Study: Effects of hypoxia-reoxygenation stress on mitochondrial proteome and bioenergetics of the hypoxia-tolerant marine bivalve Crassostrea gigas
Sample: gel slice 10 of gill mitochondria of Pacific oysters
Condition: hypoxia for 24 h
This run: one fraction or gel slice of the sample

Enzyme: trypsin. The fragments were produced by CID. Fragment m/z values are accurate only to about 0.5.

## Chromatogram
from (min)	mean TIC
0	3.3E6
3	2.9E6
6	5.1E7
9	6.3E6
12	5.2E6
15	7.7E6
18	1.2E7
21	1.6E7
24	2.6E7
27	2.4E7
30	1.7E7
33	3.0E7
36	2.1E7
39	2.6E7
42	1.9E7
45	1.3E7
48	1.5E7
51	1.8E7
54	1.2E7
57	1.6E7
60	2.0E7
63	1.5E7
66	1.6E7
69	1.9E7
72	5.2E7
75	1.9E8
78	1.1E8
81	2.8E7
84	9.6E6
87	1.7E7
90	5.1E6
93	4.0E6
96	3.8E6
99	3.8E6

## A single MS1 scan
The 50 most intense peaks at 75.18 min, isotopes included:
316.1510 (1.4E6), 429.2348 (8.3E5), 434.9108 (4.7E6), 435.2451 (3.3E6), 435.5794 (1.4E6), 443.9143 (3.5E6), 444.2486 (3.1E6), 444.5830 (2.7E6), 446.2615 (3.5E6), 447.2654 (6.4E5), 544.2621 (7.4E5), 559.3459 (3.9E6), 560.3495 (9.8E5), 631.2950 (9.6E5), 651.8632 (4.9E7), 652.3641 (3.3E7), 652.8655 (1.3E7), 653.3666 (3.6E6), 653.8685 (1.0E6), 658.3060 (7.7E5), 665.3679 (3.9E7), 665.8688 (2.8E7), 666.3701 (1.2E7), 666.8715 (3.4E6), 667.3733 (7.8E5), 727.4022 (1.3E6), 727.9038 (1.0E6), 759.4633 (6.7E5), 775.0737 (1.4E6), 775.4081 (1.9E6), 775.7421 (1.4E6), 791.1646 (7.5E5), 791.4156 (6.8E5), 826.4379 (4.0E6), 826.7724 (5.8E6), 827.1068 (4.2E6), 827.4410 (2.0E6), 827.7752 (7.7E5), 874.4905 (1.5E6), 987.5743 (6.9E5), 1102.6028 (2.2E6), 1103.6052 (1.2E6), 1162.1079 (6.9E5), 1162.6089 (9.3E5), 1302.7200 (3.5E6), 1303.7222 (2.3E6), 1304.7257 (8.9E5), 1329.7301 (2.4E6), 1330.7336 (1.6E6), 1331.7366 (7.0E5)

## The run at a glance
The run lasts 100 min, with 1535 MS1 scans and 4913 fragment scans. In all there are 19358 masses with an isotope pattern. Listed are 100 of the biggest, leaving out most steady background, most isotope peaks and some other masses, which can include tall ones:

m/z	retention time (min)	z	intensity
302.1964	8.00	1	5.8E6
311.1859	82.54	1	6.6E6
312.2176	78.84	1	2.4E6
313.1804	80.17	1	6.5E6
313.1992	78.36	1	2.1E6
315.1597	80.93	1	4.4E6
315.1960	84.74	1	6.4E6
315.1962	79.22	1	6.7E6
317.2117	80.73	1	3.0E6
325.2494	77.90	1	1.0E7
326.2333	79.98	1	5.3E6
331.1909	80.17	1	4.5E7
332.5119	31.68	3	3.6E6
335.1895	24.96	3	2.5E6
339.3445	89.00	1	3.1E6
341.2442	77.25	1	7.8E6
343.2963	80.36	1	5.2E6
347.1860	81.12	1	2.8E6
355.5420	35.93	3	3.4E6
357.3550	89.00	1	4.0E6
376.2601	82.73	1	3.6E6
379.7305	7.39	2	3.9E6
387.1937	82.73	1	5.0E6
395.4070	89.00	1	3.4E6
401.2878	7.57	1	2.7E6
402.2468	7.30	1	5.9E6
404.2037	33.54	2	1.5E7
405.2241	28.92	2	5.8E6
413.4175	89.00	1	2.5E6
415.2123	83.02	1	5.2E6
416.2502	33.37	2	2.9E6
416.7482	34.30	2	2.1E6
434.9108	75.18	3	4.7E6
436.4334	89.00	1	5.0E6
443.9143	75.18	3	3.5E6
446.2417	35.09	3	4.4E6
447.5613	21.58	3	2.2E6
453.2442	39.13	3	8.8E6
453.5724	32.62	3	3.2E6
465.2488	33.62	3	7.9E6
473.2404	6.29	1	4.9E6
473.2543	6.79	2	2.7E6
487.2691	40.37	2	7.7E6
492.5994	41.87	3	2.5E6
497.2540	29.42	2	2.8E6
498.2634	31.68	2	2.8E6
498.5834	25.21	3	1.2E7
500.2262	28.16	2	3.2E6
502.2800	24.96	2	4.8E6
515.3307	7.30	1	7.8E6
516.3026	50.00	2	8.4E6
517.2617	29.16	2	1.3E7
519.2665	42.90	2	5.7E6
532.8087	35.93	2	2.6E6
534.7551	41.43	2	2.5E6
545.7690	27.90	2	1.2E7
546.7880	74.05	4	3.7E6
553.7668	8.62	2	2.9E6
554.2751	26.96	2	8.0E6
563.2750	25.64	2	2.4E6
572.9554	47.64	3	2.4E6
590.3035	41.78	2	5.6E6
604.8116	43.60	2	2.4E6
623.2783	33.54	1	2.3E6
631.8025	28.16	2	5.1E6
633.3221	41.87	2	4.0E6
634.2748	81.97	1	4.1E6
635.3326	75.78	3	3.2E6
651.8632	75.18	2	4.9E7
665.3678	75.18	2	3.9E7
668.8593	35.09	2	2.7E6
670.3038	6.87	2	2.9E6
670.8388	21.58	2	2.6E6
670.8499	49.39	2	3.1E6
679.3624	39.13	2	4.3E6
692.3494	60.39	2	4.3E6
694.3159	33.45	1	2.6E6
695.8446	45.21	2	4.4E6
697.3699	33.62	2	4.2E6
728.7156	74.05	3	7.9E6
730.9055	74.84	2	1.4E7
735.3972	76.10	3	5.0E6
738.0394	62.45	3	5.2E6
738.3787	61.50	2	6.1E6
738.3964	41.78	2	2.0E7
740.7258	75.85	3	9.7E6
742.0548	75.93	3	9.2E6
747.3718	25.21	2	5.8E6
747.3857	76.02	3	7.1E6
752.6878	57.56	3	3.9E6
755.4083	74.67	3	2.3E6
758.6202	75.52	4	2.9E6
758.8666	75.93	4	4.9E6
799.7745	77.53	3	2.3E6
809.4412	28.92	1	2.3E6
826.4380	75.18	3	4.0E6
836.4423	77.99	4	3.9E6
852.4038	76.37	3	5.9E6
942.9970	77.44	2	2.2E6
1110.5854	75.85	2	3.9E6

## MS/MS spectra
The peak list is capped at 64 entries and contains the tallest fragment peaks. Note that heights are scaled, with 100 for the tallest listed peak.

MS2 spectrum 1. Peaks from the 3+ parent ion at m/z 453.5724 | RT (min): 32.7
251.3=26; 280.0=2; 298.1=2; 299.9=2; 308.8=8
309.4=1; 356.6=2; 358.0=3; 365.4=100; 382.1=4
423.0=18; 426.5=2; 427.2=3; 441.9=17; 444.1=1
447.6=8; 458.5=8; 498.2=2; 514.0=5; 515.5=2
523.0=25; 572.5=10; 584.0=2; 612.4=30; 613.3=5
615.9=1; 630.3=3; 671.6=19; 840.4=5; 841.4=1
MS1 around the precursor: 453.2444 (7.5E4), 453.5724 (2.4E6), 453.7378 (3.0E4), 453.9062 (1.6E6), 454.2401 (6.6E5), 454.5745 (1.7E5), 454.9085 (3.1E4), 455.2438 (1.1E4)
Ion assignments: 251.3 [y4(2+)] | 308.8 [y5(2+) +N[Deamidated]] | 365.4 [y6(2+) +I] | 423.0 [y7(2+) +D] | 523.0 [y9(2+) +EA] | 572.5 [y10(2+) +V] | 382.1 [y10(3+)] | 630.3 [b6] | 514.0 [y9-18(2+)] | 612.4 [b6-18] | 840.4 [b8-18] | 458.5 [y8(2+) or b9(2+)] | 447.6 [parent-18(3+)] | 613.3 [b6-18+i]
Call: QSVEADIN[Deamidated]GLRR 0.95
Protein: Keratin, type I cytoskeletal 10 (KRT10, P13645, Homo sapiens) (or a close relative), a common contaminant

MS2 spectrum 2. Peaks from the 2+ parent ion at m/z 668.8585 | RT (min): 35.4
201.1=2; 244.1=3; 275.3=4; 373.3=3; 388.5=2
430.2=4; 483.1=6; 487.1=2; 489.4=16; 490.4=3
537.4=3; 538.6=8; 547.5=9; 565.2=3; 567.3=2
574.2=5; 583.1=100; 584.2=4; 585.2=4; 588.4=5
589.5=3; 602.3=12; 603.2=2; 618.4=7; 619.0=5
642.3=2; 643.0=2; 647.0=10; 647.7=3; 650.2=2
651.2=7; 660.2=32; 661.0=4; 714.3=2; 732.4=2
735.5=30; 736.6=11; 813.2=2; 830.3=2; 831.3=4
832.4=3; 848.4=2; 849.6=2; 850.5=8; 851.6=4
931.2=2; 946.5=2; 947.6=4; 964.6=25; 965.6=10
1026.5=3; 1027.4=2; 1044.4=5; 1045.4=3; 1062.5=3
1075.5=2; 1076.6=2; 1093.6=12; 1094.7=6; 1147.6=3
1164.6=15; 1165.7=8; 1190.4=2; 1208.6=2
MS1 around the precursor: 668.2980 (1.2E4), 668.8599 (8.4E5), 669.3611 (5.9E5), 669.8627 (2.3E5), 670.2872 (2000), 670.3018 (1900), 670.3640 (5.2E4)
Ion assignments: 275.3 [y2 +KK] | 489.4 [y4 +TL] | 588.4 [y5 +V] | 735.5 [y6 +F] | 850.5 [y7 +D] | 964.6 [y8 +N] | 1093.6 [y9 +E] | 547.5 [y9(2+)] | 1164.6 [y10 +A] | 583.1 [y10(2+)] | 618.4 [y11(2+) +A] | 244.1 [b3 +TAA] | 487.1 [b5 +EN] | 602.3 [b6 +D] | 848.4 [b8 +FV] | 1062.5 [b10 +TL] | 946.5 [y8-18] | 947.6 [y8-17] | 1076.6 [y9-17] | 1147.6 [y10-17] | 831.3 [b8-17] | 1044.4 [b10-18] | 660.2 [parent-18(2+)] | 490.4 [y4+i] | 603.2 [b6+i] | 736.6 [y6+i] | 851.6 [y7+i] | 965.6 [y8+i] | 1094.7 [y9+i] | 1165.7 [y10+i]
Call: TAAENDFVTLKK 0.99
Protein: Keratin, type II cytoskeletal 2 epidermal (KRT2, P35908, Homo sapiens) (or a close relative), a common contaminant

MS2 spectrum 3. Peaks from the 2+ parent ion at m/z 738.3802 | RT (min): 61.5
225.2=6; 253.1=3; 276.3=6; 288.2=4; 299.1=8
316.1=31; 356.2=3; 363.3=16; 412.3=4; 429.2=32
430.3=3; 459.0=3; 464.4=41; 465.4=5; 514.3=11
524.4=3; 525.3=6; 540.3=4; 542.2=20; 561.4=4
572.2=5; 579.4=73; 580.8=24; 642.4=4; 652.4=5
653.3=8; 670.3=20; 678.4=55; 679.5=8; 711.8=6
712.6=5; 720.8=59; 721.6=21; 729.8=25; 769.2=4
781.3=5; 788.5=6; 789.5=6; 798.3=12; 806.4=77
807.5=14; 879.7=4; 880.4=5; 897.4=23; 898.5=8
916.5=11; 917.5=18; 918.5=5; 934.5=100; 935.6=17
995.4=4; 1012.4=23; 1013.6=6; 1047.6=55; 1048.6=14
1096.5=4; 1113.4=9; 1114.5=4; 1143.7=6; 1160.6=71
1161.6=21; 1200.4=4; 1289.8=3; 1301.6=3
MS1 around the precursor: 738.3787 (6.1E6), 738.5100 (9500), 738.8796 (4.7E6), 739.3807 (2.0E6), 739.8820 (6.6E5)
Ion assignments: 276.3 [y2 +TR] | 363.3 [y3 +S] | 464.4 [y4 +T] | 579.4 [y5 +D] | 678.4 [y6 +V] | 806.4 [y7 +Q] | 934.5 [y8 +Q] | 1047.6 [y9 +L] | 1160.6 [y10 +L] | 580.8 [y10(2+)] | 1289.8 [y11 +E] | 316.1 [b2 +WE] | 429.2 [b3 +L] | 542.2 [b4 +L] | 670.3 [b5 +Q] | 798.3 [b6 +Q] | 897.4 [b7 +V] | 1012.4 [b8 +D] | 1113.4 [b9 +T] | 1200.4 [b10 +S] | 1301.6 [b11 +T] | 561.4 [y5-18] | 788.5 [y7-18] | 789.5 [y7-17] | 916.5 [y8-18] | 917.5 [y8-17] | 1143.7 [y10-17] | 652.4 [b5-18] | 653.3 [b5-17] | 781.3 [b6-17] | 880.4 [b7-17] | 995.4 [b8-17] | 1096.5 [b9-17] | 288.2 [a2] | 514.3 [a4] | 642.4 [a5] | 430.3 [b3+i] | 465.4 [y4+i] | 679.5 [y6+i] | 807.5 [y7+i] | 898.5 [b7+i] | 918.5 [y8-17+i] | 935.6 [y8+i] | 1013.6 [b8+i] | 1048.6 [y9+i] | 1114.5 [b9+i] | 1161.6 [y10+i]
Call: WELLQQVDTSTR 0.99
Protein: Keratin, type II cytoskeletal 1 (KRT1, P04264, Homo sapiens) (or a close relative), a common contaminant

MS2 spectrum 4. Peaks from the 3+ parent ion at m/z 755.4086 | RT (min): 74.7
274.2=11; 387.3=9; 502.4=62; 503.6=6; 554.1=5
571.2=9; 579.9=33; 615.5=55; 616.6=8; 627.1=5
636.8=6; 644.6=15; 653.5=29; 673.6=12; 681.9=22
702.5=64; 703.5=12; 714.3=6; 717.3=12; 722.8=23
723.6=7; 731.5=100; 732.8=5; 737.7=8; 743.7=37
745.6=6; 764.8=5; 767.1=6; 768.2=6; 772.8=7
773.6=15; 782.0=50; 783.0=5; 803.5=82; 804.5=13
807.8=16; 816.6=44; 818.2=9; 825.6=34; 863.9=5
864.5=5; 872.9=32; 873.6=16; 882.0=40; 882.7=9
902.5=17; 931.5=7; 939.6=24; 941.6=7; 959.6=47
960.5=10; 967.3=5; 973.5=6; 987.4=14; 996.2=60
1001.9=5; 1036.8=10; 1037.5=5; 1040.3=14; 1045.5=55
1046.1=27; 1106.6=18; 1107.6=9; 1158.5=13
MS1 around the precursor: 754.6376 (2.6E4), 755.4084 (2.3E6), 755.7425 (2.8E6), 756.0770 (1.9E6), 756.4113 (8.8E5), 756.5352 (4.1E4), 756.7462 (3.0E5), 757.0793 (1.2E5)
Ion assignments: 274.2 [y2 +VR] | 387.3 [y3 +I] | 502.4 [y4 +D] | 615.5 [y5 +L] | 702.5 [y6 +S] | 803.5 [y7 +T] | 902.5 [y8 +V] | 959.6 [y9 +G] | 1106.6 [y10 +F] | 554.1 [y10(2+)] | 1040.3 [y18(2+)] | 931.5 [b8] | 1158.5 [b10 +NI] | 579.9 [b10(2+)] | 653.5 [b11(2+) +F] | 681.9 [b12(2+) +G] | 731.5 [b13(2+) +V] | 782.0 [b14(2+) +T] | 825.6 [b15(2+) +S] | 882.0 [b16(2+) +L] | 939.6 [b17(2+) +D] | 996.2 [b18(2+) +I] | 941.6 [y9-18] | 816.6 [b15-18(2+)] | 1036.8 [b19-18(2+)] | 1045.5 [b9 or b19(2+)] | 503.6 [y4+i] | 616.6 [y5+i] | 703.5 [y6+i] | 804.5 [y7+i] | 960.5 [y9+i] | 1107.6 [y10+i]
Call: NAFNENKINIFGVTSLDIVR 0.99
Protein: Malate dehydrogenase, mitochondrial (A0A8W8K8K1, Magallana gigas)

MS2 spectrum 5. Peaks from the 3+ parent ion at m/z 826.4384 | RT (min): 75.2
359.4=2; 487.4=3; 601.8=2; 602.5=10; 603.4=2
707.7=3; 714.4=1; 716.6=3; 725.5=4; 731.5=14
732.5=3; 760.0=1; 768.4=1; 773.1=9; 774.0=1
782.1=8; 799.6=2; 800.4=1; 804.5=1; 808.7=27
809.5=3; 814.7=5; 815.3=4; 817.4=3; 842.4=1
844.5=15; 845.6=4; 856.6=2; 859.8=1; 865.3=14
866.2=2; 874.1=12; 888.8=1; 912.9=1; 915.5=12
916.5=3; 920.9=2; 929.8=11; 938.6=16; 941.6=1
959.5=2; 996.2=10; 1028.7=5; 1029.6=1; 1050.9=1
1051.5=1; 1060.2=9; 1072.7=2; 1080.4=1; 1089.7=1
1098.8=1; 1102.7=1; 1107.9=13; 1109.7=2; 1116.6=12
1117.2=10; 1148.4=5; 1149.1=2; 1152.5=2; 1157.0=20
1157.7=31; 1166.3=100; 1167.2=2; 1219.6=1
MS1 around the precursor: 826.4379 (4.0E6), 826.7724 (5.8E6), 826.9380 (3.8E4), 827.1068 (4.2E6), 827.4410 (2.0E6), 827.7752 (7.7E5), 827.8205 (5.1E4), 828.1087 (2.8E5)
Ion assignments: 487.4 [y4] | 602.5 [y5 +D] | 731.5 [y6 +E] | 844.5 [y7 +I] | 915.5 [y8 +A] | 1028.7 [y9 +I] | 1157.7 [y10 +E] | 725.5 [b12(2+)] | 782.1 [b13(2+) +I] | 817.4 [b14(2+) +A] | 874.1 [b15(2+) +I] | 938.6 [b16(2+) +E] | 996.2 [b17(2+) +D] | 1060.2 [b18(2+) +Q] | 1116.6 [b19(2+) +L] | 1166.3 [b20(2+) +V] | 716.6 [b12-18(2+)] | 773.1 [b13-18(2+)] | 808.7 [b14-18(2+)] | 865.3 [b15-18(2+)] | 929.8 [b16-18(2+)] | 1107.9 [b19-18(2+)] | 603.4 [y5+i] | 732.5 [y6+i] | 845.6 [y7+i] | 916.5 [y8+i] | 1029.6 [y9+i]
Call: EKWNTSNVLFTEIAIEDQLVK 0.99
Protein: Voltage-dependent anion-selective channel protein 2 (CGI_10008722, K1QXY2, Magallana gigas)

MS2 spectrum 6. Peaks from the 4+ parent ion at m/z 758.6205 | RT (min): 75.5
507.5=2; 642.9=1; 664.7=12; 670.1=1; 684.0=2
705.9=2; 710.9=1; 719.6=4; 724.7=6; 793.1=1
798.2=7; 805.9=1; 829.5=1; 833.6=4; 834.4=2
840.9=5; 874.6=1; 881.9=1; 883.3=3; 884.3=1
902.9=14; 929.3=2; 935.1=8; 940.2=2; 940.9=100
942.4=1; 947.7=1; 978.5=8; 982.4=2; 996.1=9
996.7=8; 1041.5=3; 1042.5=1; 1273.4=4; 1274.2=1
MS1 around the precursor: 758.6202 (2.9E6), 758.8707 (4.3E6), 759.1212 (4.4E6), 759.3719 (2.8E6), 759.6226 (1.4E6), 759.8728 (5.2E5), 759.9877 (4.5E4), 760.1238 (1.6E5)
Ion assignments: 798.2 [y13(2+)] | 833.6 [y14(2+) +A] | 996.1 [y17(2+) +PEV] | 664.7 [y17(3+)] | 902.9 [y23(3+)] | 940.9 [y24(3+) +N] | 978.5 [y25(3+) +L] | 1041.5 [b9] | 719.6 [b13(2+)] | 1042.5 [b9+i]
Call: VLNGEYDHIPEVAFYMVGHIEEVDQK 0.90
Protein: ATP synthase subunit beta (A0A8W8M9U1, Magallana gigas)

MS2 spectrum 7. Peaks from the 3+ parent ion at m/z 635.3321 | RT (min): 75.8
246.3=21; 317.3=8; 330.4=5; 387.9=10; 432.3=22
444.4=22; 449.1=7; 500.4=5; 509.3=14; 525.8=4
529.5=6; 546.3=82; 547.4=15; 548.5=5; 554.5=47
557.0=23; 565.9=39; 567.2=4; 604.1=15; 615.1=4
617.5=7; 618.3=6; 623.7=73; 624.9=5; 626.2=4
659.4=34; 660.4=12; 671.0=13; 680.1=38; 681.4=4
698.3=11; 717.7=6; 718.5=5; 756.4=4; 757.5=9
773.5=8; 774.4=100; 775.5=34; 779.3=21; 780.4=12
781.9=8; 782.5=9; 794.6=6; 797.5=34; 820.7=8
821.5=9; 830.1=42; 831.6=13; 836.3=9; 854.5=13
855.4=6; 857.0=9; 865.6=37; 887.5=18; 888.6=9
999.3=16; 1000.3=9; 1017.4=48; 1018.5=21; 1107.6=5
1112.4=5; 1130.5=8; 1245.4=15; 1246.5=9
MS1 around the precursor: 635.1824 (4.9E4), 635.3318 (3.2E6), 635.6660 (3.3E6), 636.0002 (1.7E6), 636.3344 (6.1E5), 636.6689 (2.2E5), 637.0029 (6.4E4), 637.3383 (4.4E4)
Ion assignments: 246.3 [y2 +AR] | 317.3 [y3 +A] | 432.3 [y4 +D] | 546.3 [y5 +N] | 659.4 [y6 +I] | 330.4 [y6(2+)] | 774.4 [y7 +D] | 387.9 [y7(2+)] | 887.5 [y8 +L] | 444.4 [y8(2+)] | 525.8 [y9(2+) +Y] | 1107.6 [y10 +G] | 554.5 [y10(2+)] | 604.1 [y11(2+) +V] | 781.9 [y14(2+) +QDL] | 831.6 [y15(2+) +V] | 797.5 [b7] | 854.5 [b8 +G] | 509.3 [b9(2+) +Y] | 565.9 [b10(2+) +L] | 623.7 [b11(2+) +D] | 680.1 [b12(2+) +I] | 794.6 [b14(2+) +ND] | 830.1 [b15(2+) +A] | 865.6 [b16(2+) +A] | 756.4 [y7-18] | 681.4 [b6-17] | 500.4 [b9-18(2+)] | 557.0 [b10-18(2+)] | 671.0 [b12-18(2+)] | 547.4 [y5+i] | 775.5 [y7+i] | 855.4 [b8+i] | 888.6 [y8+i]
Call: EIVQDLVGYLDINDAAR 0.99
Protein: Cytochrome b-c1 complex subunit Rieske, mitochondrial (C9WSW8, Magallana gigas)

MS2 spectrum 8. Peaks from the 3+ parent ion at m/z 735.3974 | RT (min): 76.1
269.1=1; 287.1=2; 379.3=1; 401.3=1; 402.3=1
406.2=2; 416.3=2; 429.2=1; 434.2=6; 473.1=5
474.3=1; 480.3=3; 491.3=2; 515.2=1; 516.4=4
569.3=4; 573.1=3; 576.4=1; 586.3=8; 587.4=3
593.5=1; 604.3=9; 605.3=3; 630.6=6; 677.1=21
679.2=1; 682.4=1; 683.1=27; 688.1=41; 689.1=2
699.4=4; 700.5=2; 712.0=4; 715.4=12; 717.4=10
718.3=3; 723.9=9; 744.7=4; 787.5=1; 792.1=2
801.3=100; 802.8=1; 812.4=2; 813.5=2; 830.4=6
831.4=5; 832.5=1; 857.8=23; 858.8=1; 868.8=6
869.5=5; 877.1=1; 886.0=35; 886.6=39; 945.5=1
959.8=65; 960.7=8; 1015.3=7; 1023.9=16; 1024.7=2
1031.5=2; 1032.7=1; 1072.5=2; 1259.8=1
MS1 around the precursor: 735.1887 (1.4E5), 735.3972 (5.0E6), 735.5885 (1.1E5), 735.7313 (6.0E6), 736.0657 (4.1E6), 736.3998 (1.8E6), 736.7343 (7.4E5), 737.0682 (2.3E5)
Ion assignments: 480.3 [y4] | 1031.5 [y9] | 516.4 [y9(2+)] | 573.1 [y10(2+) +I] | 688.1 [y12(2+) +DD] | 744.7 [y13(2+) +L] | 801.3 [y14(2+) +I] | 857.8 [y15(2+) +I] | 886.0 [y16(2+) +G] | 959.8 [y17(2+) +F] | 1023.9 [y18(2+) +Q] | 683.1 [y18(3+)] | 287.1 [b3 +ASQ] | 434.2 [b4 +F] | 491.3 [b5 +G] | 604.3 [b6 +I] | 717.4 [b7 +I] | 830.4 [b8 +L] | 586.3 [b6-18] | 699.4 [b7-18] | 812.4 [b8-18] | 677.1 [y18-18(3+) or y18-17(3+)] | 605.3 [b6+i] | 700.5 [b7-18+i] | 718.3 [b7+i]
Call: ASQFGIILDDISLTHLTFGR 0.99
Protein: Prohibitin (A0A8W8L3N4, Magallana gigas)

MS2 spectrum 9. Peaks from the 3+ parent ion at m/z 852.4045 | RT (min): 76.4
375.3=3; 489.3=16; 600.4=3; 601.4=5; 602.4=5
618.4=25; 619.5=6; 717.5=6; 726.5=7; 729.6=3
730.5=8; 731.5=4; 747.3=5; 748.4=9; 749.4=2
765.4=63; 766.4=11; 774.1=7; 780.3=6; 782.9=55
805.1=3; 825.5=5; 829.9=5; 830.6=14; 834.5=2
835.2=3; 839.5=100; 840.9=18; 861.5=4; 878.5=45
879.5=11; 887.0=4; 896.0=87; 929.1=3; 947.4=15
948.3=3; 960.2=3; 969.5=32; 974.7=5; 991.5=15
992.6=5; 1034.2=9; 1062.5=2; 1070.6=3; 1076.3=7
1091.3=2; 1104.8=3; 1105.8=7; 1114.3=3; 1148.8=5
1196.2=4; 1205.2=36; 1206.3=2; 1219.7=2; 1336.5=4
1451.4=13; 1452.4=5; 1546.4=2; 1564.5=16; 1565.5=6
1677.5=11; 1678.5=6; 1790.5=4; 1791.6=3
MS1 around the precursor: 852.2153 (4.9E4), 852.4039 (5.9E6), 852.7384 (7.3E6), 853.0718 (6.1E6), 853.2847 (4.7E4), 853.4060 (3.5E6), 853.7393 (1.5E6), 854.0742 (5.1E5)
Ion assignments: 375.3 [y3 +DLK] | 489.3 [y4 +N] | 618.4 [y5 +E] | 765.4 [y6 +F] | 878.5 [y7 +I] | 991.5 [y8 +I] | 1219.7 [y10 +DL] | 805.1 [y13(2+) +EEM] | 1070.6 [y18(2+)] | 1114.3 [y19(2+) +S] | 602.4 [b6] | 947.4 [b9 +DMV] | 1076.3 [b10 +E] | 1336.5 [b12 +EM] | 1451.4 [b13 +D] | 726.5 [b13(2+)] | 1564.5 [b14 +L] | 782.9 [b14(2+)] | 1677.5 [b15 +I] | 839.5 [b15(2+)] | 896.0 [b16(2+) +I] | 969.5 [b17(2+) +F] | 1034.2 [b18(2+) +E] | 1205.2 [b21(2+) +NDL] | 600.4 [y5-18] | 747.3 [y6-18] | 748.4 [y6-17] | 830.6 [b15-18(2+)] | 887.0 [b16-18(2+)] | 1196.2 [b21-18(2+)] | 619.5 [y5+i] | 749.4 [y6-17+i] | 766.4 [y6+i] | 879.5 [y7+i] | 948.3 [b9+i] | 992.6 [y8+i] | 1452.4 [b13+i] | 1565.5 [b14+i] | 1678.5 [b15+i]
Call: ISQSGEDMVEEMDLIIFENDLK 0.99
Protein: ATP synthase subunit d, mitochondrial (A0A8W8MI88, Magallana gigas)

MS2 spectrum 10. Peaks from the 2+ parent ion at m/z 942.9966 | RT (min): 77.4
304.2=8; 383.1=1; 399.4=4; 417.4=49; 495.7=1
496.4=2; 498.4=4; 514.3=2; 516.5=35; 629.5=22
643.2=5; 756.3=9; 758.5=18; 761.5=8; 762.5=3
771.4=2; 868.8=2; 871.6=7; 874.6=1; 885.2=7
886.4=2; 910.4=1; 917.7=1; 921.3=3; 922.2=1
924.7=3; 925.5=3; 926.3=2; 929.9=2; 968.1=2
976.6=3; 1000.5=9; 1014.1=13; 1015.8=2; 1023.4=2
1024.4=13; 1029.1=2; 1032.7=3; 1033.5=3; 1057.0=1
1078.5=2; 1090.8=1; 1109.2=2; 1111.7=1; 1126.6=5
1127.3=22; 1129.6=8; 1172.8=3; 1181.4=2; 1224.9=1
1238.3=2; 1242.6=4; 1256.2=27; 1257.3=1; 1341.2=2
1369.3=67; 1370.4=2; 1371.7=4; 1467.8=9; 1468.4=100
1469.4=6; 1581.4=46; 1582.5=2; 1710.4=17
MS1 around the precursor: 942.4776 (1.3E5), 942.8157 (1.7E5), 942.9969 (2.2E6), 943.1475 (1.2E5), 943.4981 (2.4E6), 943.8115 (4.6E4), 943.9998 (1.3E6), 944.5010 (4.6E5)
Ion assignments: 304.2 [y2 +ER] | 417.4 [y3 +L] | 516.5 [y4 +V] | 629.5 [y5 +I] | 758.5 [y6 +E] | 871.6 [y7 +L] | 1000.5 [y8 +E] | 1129.6 [y9 +E] | 1242.6 [y10 +L] | 1371.7 [y11 +E] | 643.2 [b6] | 756.3 [b7 +L] | 885.2 [b8 +E] | 1014.1 [b9 +E] | 1127.3 [b10 +L] | 1256.2 [b11 +E] | 1369.3 [b12 +I] | 1468.4 [b13 +V] | 1581.4 [b14 +L] | 1467.8 [y12-17] | 496.4 [b5-18] | 1257.3 [b11+i] | 1370.4 [b12+i] | 1469.4 [b13+i] | 1582.5 [b14+i]
Call: [Acetyl]-AEASLELEELEIVLER 0.99
Protein: Synaptojanin-2-binding protein (A0A8W8HTQ7, Magallana gigas)

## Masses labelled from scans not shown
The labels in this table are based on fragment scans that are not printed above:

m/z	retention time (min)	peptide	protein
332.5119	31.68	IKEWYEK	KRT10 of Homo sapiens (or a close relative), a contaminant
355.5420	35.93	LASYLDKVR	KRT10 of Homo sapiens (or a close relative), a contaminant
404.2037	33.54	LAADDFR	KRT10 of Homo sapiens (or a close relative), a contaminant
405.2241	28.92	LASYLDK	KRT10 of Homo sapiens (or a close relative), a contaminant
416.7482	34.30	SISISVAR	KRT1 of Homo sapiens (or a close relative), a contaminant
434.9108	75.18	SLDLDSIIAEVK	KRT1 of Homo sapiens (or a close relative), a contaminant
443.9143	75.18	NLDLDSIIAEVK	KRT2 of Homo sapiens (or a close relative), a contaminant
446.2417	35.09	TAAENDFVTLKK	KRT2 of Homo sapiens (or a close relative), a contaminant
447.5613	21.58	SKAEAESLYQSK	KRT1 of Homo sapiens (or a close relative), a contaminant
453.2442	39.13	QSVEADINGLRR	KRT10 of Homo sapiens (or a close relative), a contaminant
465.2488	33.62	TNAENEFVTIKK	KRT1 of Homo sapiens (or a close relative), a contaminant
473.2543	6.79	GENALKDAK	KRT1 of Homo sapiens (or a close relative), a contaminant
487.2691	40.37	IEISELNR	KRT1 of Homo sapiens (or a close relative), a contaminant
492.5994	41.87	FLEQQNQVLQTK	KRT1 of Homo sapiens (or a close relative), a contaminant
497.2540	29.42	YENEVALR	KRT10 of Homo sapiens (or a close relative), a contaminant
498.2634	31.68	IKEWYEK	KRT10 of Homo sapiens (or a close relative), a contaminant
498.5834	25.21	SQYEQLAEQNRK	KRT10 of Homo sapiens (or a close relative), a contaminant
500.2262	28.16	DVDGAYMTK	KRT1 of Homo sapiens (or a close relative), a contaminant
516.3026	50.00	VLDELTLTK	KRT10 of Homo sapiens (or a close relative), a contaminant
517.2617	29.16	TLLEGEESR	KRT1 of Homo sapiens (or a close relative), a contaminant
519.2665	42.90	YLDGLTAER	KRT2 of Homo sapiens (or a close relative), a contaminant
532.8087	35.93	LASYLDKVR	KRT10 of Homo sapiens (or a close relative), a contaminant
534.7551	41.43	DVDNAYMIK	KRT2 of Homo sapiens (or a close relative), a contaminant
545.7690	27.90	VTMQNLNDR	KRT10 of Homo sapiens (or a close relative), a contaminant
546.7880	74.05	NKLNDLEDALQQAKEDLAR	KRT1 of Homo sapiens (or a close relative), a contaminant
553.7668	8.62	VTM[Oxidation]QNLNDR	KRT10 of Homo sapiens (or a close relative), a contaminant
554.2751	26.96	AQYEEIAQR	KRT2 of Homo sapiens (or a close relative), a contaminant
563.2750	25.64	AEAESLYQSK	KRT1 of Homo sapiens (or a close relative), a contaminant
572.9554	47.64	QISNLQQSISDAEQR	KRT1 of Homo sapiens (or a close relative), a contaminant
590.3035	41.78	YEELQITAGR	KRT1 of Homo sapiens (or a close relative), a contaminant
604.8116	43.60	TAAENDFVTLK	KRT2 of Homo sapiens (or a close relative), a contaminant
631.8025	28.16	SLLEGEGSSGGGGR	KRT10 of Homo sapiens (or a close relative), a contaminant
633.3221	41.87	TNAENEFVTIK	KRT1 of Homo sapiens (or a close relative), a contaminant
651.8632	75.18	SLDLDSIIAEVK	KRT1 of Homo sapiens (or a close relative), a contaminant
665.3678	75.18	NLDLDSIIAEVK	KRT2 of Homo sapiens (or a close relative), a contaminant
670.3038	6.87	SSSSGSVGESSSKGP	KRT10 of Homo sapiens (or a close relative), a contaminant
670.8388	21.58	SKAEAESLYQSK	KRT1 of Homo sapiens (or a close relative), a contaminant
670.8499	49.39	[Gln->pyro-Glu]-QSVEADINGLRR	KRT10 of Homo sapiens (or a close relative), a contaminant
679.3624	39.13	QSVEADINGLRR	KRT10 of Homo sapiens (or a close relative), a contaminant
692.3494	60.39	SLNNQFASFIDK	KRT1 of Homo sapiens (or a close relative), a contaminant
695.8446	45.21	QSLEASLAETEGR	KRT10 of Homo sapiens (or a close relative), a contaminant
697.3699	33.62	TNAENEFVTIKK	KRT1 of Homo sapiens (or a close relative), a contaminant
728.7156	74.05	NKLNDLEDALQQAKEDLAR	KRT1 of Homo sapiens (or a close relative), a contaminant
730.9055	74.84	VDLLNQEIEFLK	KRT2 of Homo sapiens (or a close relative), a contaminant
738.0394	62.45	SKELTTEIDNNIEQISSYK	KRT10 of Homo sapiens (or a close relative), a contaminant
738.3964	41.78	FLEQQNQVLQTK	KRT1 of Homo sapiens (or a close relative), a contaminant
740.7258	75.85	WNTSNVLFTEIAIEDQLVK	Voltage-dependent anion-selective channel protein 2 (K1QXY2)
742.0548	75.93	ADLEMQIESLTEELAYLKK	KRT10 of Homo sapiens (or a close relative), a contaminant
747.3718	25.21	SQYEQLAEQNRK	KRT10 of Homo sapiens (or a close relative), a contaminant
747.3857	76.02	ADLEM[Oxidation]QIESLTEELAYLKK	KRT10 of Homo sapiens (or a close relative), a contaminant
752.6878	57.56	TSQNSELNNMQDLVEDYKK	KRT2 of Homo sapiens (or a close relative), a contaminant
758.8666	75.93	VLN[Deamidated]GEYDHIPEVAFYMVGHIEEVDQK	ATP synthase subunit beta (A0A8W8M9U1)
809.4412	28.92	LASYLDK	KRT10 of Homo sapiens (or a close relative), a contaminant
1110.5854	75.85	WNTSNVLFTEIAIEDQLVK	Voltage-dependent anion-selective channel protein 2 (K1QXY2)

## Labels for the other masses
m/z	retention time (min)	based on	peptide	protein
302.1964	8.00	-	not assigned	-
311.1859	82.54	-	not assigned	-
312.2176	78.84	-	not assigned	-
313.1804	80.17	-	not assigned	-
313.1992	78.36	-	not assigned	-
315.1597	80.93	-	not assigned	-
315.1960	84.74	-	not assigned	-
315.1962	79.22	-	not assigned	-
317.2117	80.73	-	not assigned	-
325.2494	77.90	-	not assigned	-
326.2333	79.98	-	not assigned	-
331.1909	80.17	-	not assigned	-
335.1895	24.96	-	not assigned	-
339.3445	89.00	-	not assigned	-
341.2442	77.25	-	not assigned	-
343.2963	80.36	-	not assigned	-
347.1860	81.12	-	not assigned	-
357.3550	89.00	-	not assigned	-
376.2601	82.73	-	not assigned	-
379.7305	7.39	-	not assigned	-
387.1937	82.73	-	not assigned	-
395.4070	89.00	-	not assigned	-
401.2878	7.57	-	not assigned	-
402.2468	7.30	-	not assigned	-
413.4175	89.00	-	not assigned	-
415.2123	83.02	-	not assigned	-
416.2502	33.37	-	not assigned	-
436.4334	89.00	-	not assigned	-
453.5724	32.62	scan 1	QSVEADIN[Deamidated]GLRR	KRT10 of Homo sapiens (or a close relative), a contaminant
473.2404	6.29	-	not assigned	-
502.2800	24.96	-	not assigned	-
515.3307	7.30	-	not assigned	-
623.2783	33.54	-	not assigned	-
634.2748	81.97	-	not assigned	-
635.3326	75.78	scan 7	EIVQDLVGYLDINDAAR	Cytochrome b-c1 complex subunit Rieske, mitochondrial (C9WSW8)
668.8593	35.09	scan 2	TAAENDFVTLKK	KRT2 of Homo sapiens (or a close relative), a contaminant
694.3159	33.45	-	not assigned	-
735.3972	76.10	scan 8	ASQFGIILDDISLTHLTFGR	Prohibitin (A0A8W8L3N4)
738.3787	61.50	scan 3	WELLQQVDTSTR	KRT1 of Homo sapiens (or a close relative), a contaminant
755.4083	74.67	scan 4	NAFNENKINIFGVTSLDIVR	Malate dehydrogenase, mitochondrial (A0A8W8K8K1)
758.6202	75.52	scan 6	VLNGEYDHIPEVAFYMVGHIEEVDQK	ATP synthase subunit beta (A0A8W8M9U1)
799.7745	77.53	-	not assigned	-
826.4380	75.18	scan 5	EKWNTSNVLFTEIAIEDQLVK	Voltage-dependent anion-selective channel protein 2 (K1QXY2)
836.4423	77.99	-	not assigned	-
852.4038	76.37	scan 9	ISQSGEDMVEEMDLIIFENDLK	ATP synthase subunit d, mitochondrial (A0A8W8MI88)
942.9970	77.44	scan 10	[Acetyl]-AEASLELEELEIVLER	Synaptojanin-2-binding protein (A0A8W8HTQ7)

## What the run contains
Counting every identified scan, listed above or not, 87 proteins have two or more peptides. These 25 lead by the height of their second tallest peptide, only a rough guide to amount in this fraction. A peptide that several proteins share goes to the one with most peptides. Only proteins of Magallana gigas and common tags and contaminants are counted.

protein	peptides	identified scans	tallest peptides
Keratin, type II cytoskeletal 1 (KRT1, P04264, Homo sapiens), a common contaminant	73	254	4.9E7 2.0E7 1.3E7
Keratin, type I cytoskeletal 10 (KRT10, P13645, Homo sapiens), a common contaminant	76	299	3.0E7 1.5E7 1.4E7
Keratin, type II cytoskeletal 2 epidermal (KRT2, P35908, Homo sapiens), a common contaminant	58	204	3.9E7 1.4E7 8.0E6
Voltage-dependent anion-selective channel protein 2 (CGI_10008722, K1QXY2, Magallana gigas)	14	78	9.7E6 4.0E6 7.4E5
ATP synthase subunit d, mitochondrial (A0A8W8MI88, Magallana gigas)	4	10	5.9E6 1.9E6 5.5E4
ATP synthase subunit beta (A0A8W8M9U1, Magallana gigas)	13	36	4.9E6 1.7E6 1.5E6
ATP synthase subunit alpha (CGI_10024501, K1R6Z7, Magallana gigas)	12	18	1.3E6 1.2E6 3.8E5
Keratin, type II cytoskeletal 5 (KRT5, P13647, Homo sapiens), a common contaminant	30	55	1.2E6 1.1E6 1.0E6
Keratin, type I cytoskeletal 9 (KRT9, P35527, Homo sapiens), a common contaminant	22	41	2.0E6 1.1E6 7.9E5
Uncharacterized protein (CGI_10010194, K1QSA3, Magallana gigas)	4	6	9.5E5 9.2E5 7.4E4
Tubulin beta chain (Q5NT88, Magallana gigas)	7	17	6.9E5 6.6E5 2.8E5
Actin (O17320, Magallana gigas)	13	18	7.1E5 6.4E5 5.0E5
Oligomycin sensitivity conferral protein (A0A8W8J504, Magallana gigas)	6	6	1.3E6 6.1E5 2.1E5
Citrate synthase (A0A8W8MWR9, Magallana gigas)	3	5	7.8E5 5.9E5 3.2E5
Keratin, type I cytoskeletal 14 (KRT14, P02533, Homo sapiens), a common contaminant	19	30	5.4E5 5.1E5 3.1E5
ATP synthase F(0) complex subunit e, mitochondrial (CGI_10028023, K1REP0, Magallana gigas)	2	6	8.9E5 3.9E5
Ubiquitin-ribosomal protein eS31 fusion protein (J7FBH7, Magallana gigas)	6	10	5.9E5 3.6E5 1.1E5
Prohibitin (A0A8W8L3N4, Magallana gigas)	7	10	5.0E6 3.4E5 7.4E4
Succinate-semialdehyde dehydrogenase, mitochondrial (CGI_10008392, K1PV02, Magallana gigas)	4	5	9.1E5 3.3E5 1.1E5
Uncharacterized protein yfeX (CGI_10018053, K1RBF6, Magallana gigas)	6	9	1.4E6 3.0E5 1.6E5
Cytochrome c oxidase subunit 4 (A0A8W8JWL7, Magallana gigas)	4	9	1.5E6 2.8E5 1.1E5
Uncharacterized protein (A0A8W8M9W7, Magallana gigas)	4	9	1.1E6 2.6E5 3.2E4
Peroxiredoxin-5 (CGI_10027917, K1R7F8, Magallana gigas)	3	18	7.9E5 2.1E5 6.3E4
Uncharacterized protein (A0A8W8K3S2, Magallana gigas)	3	3	2.4E5 2.1E5 3.5E4
Histone H4 (A0A8W8K8G0, Magallana gigas)	4	5	4.8E5 2.0E5 7.3E4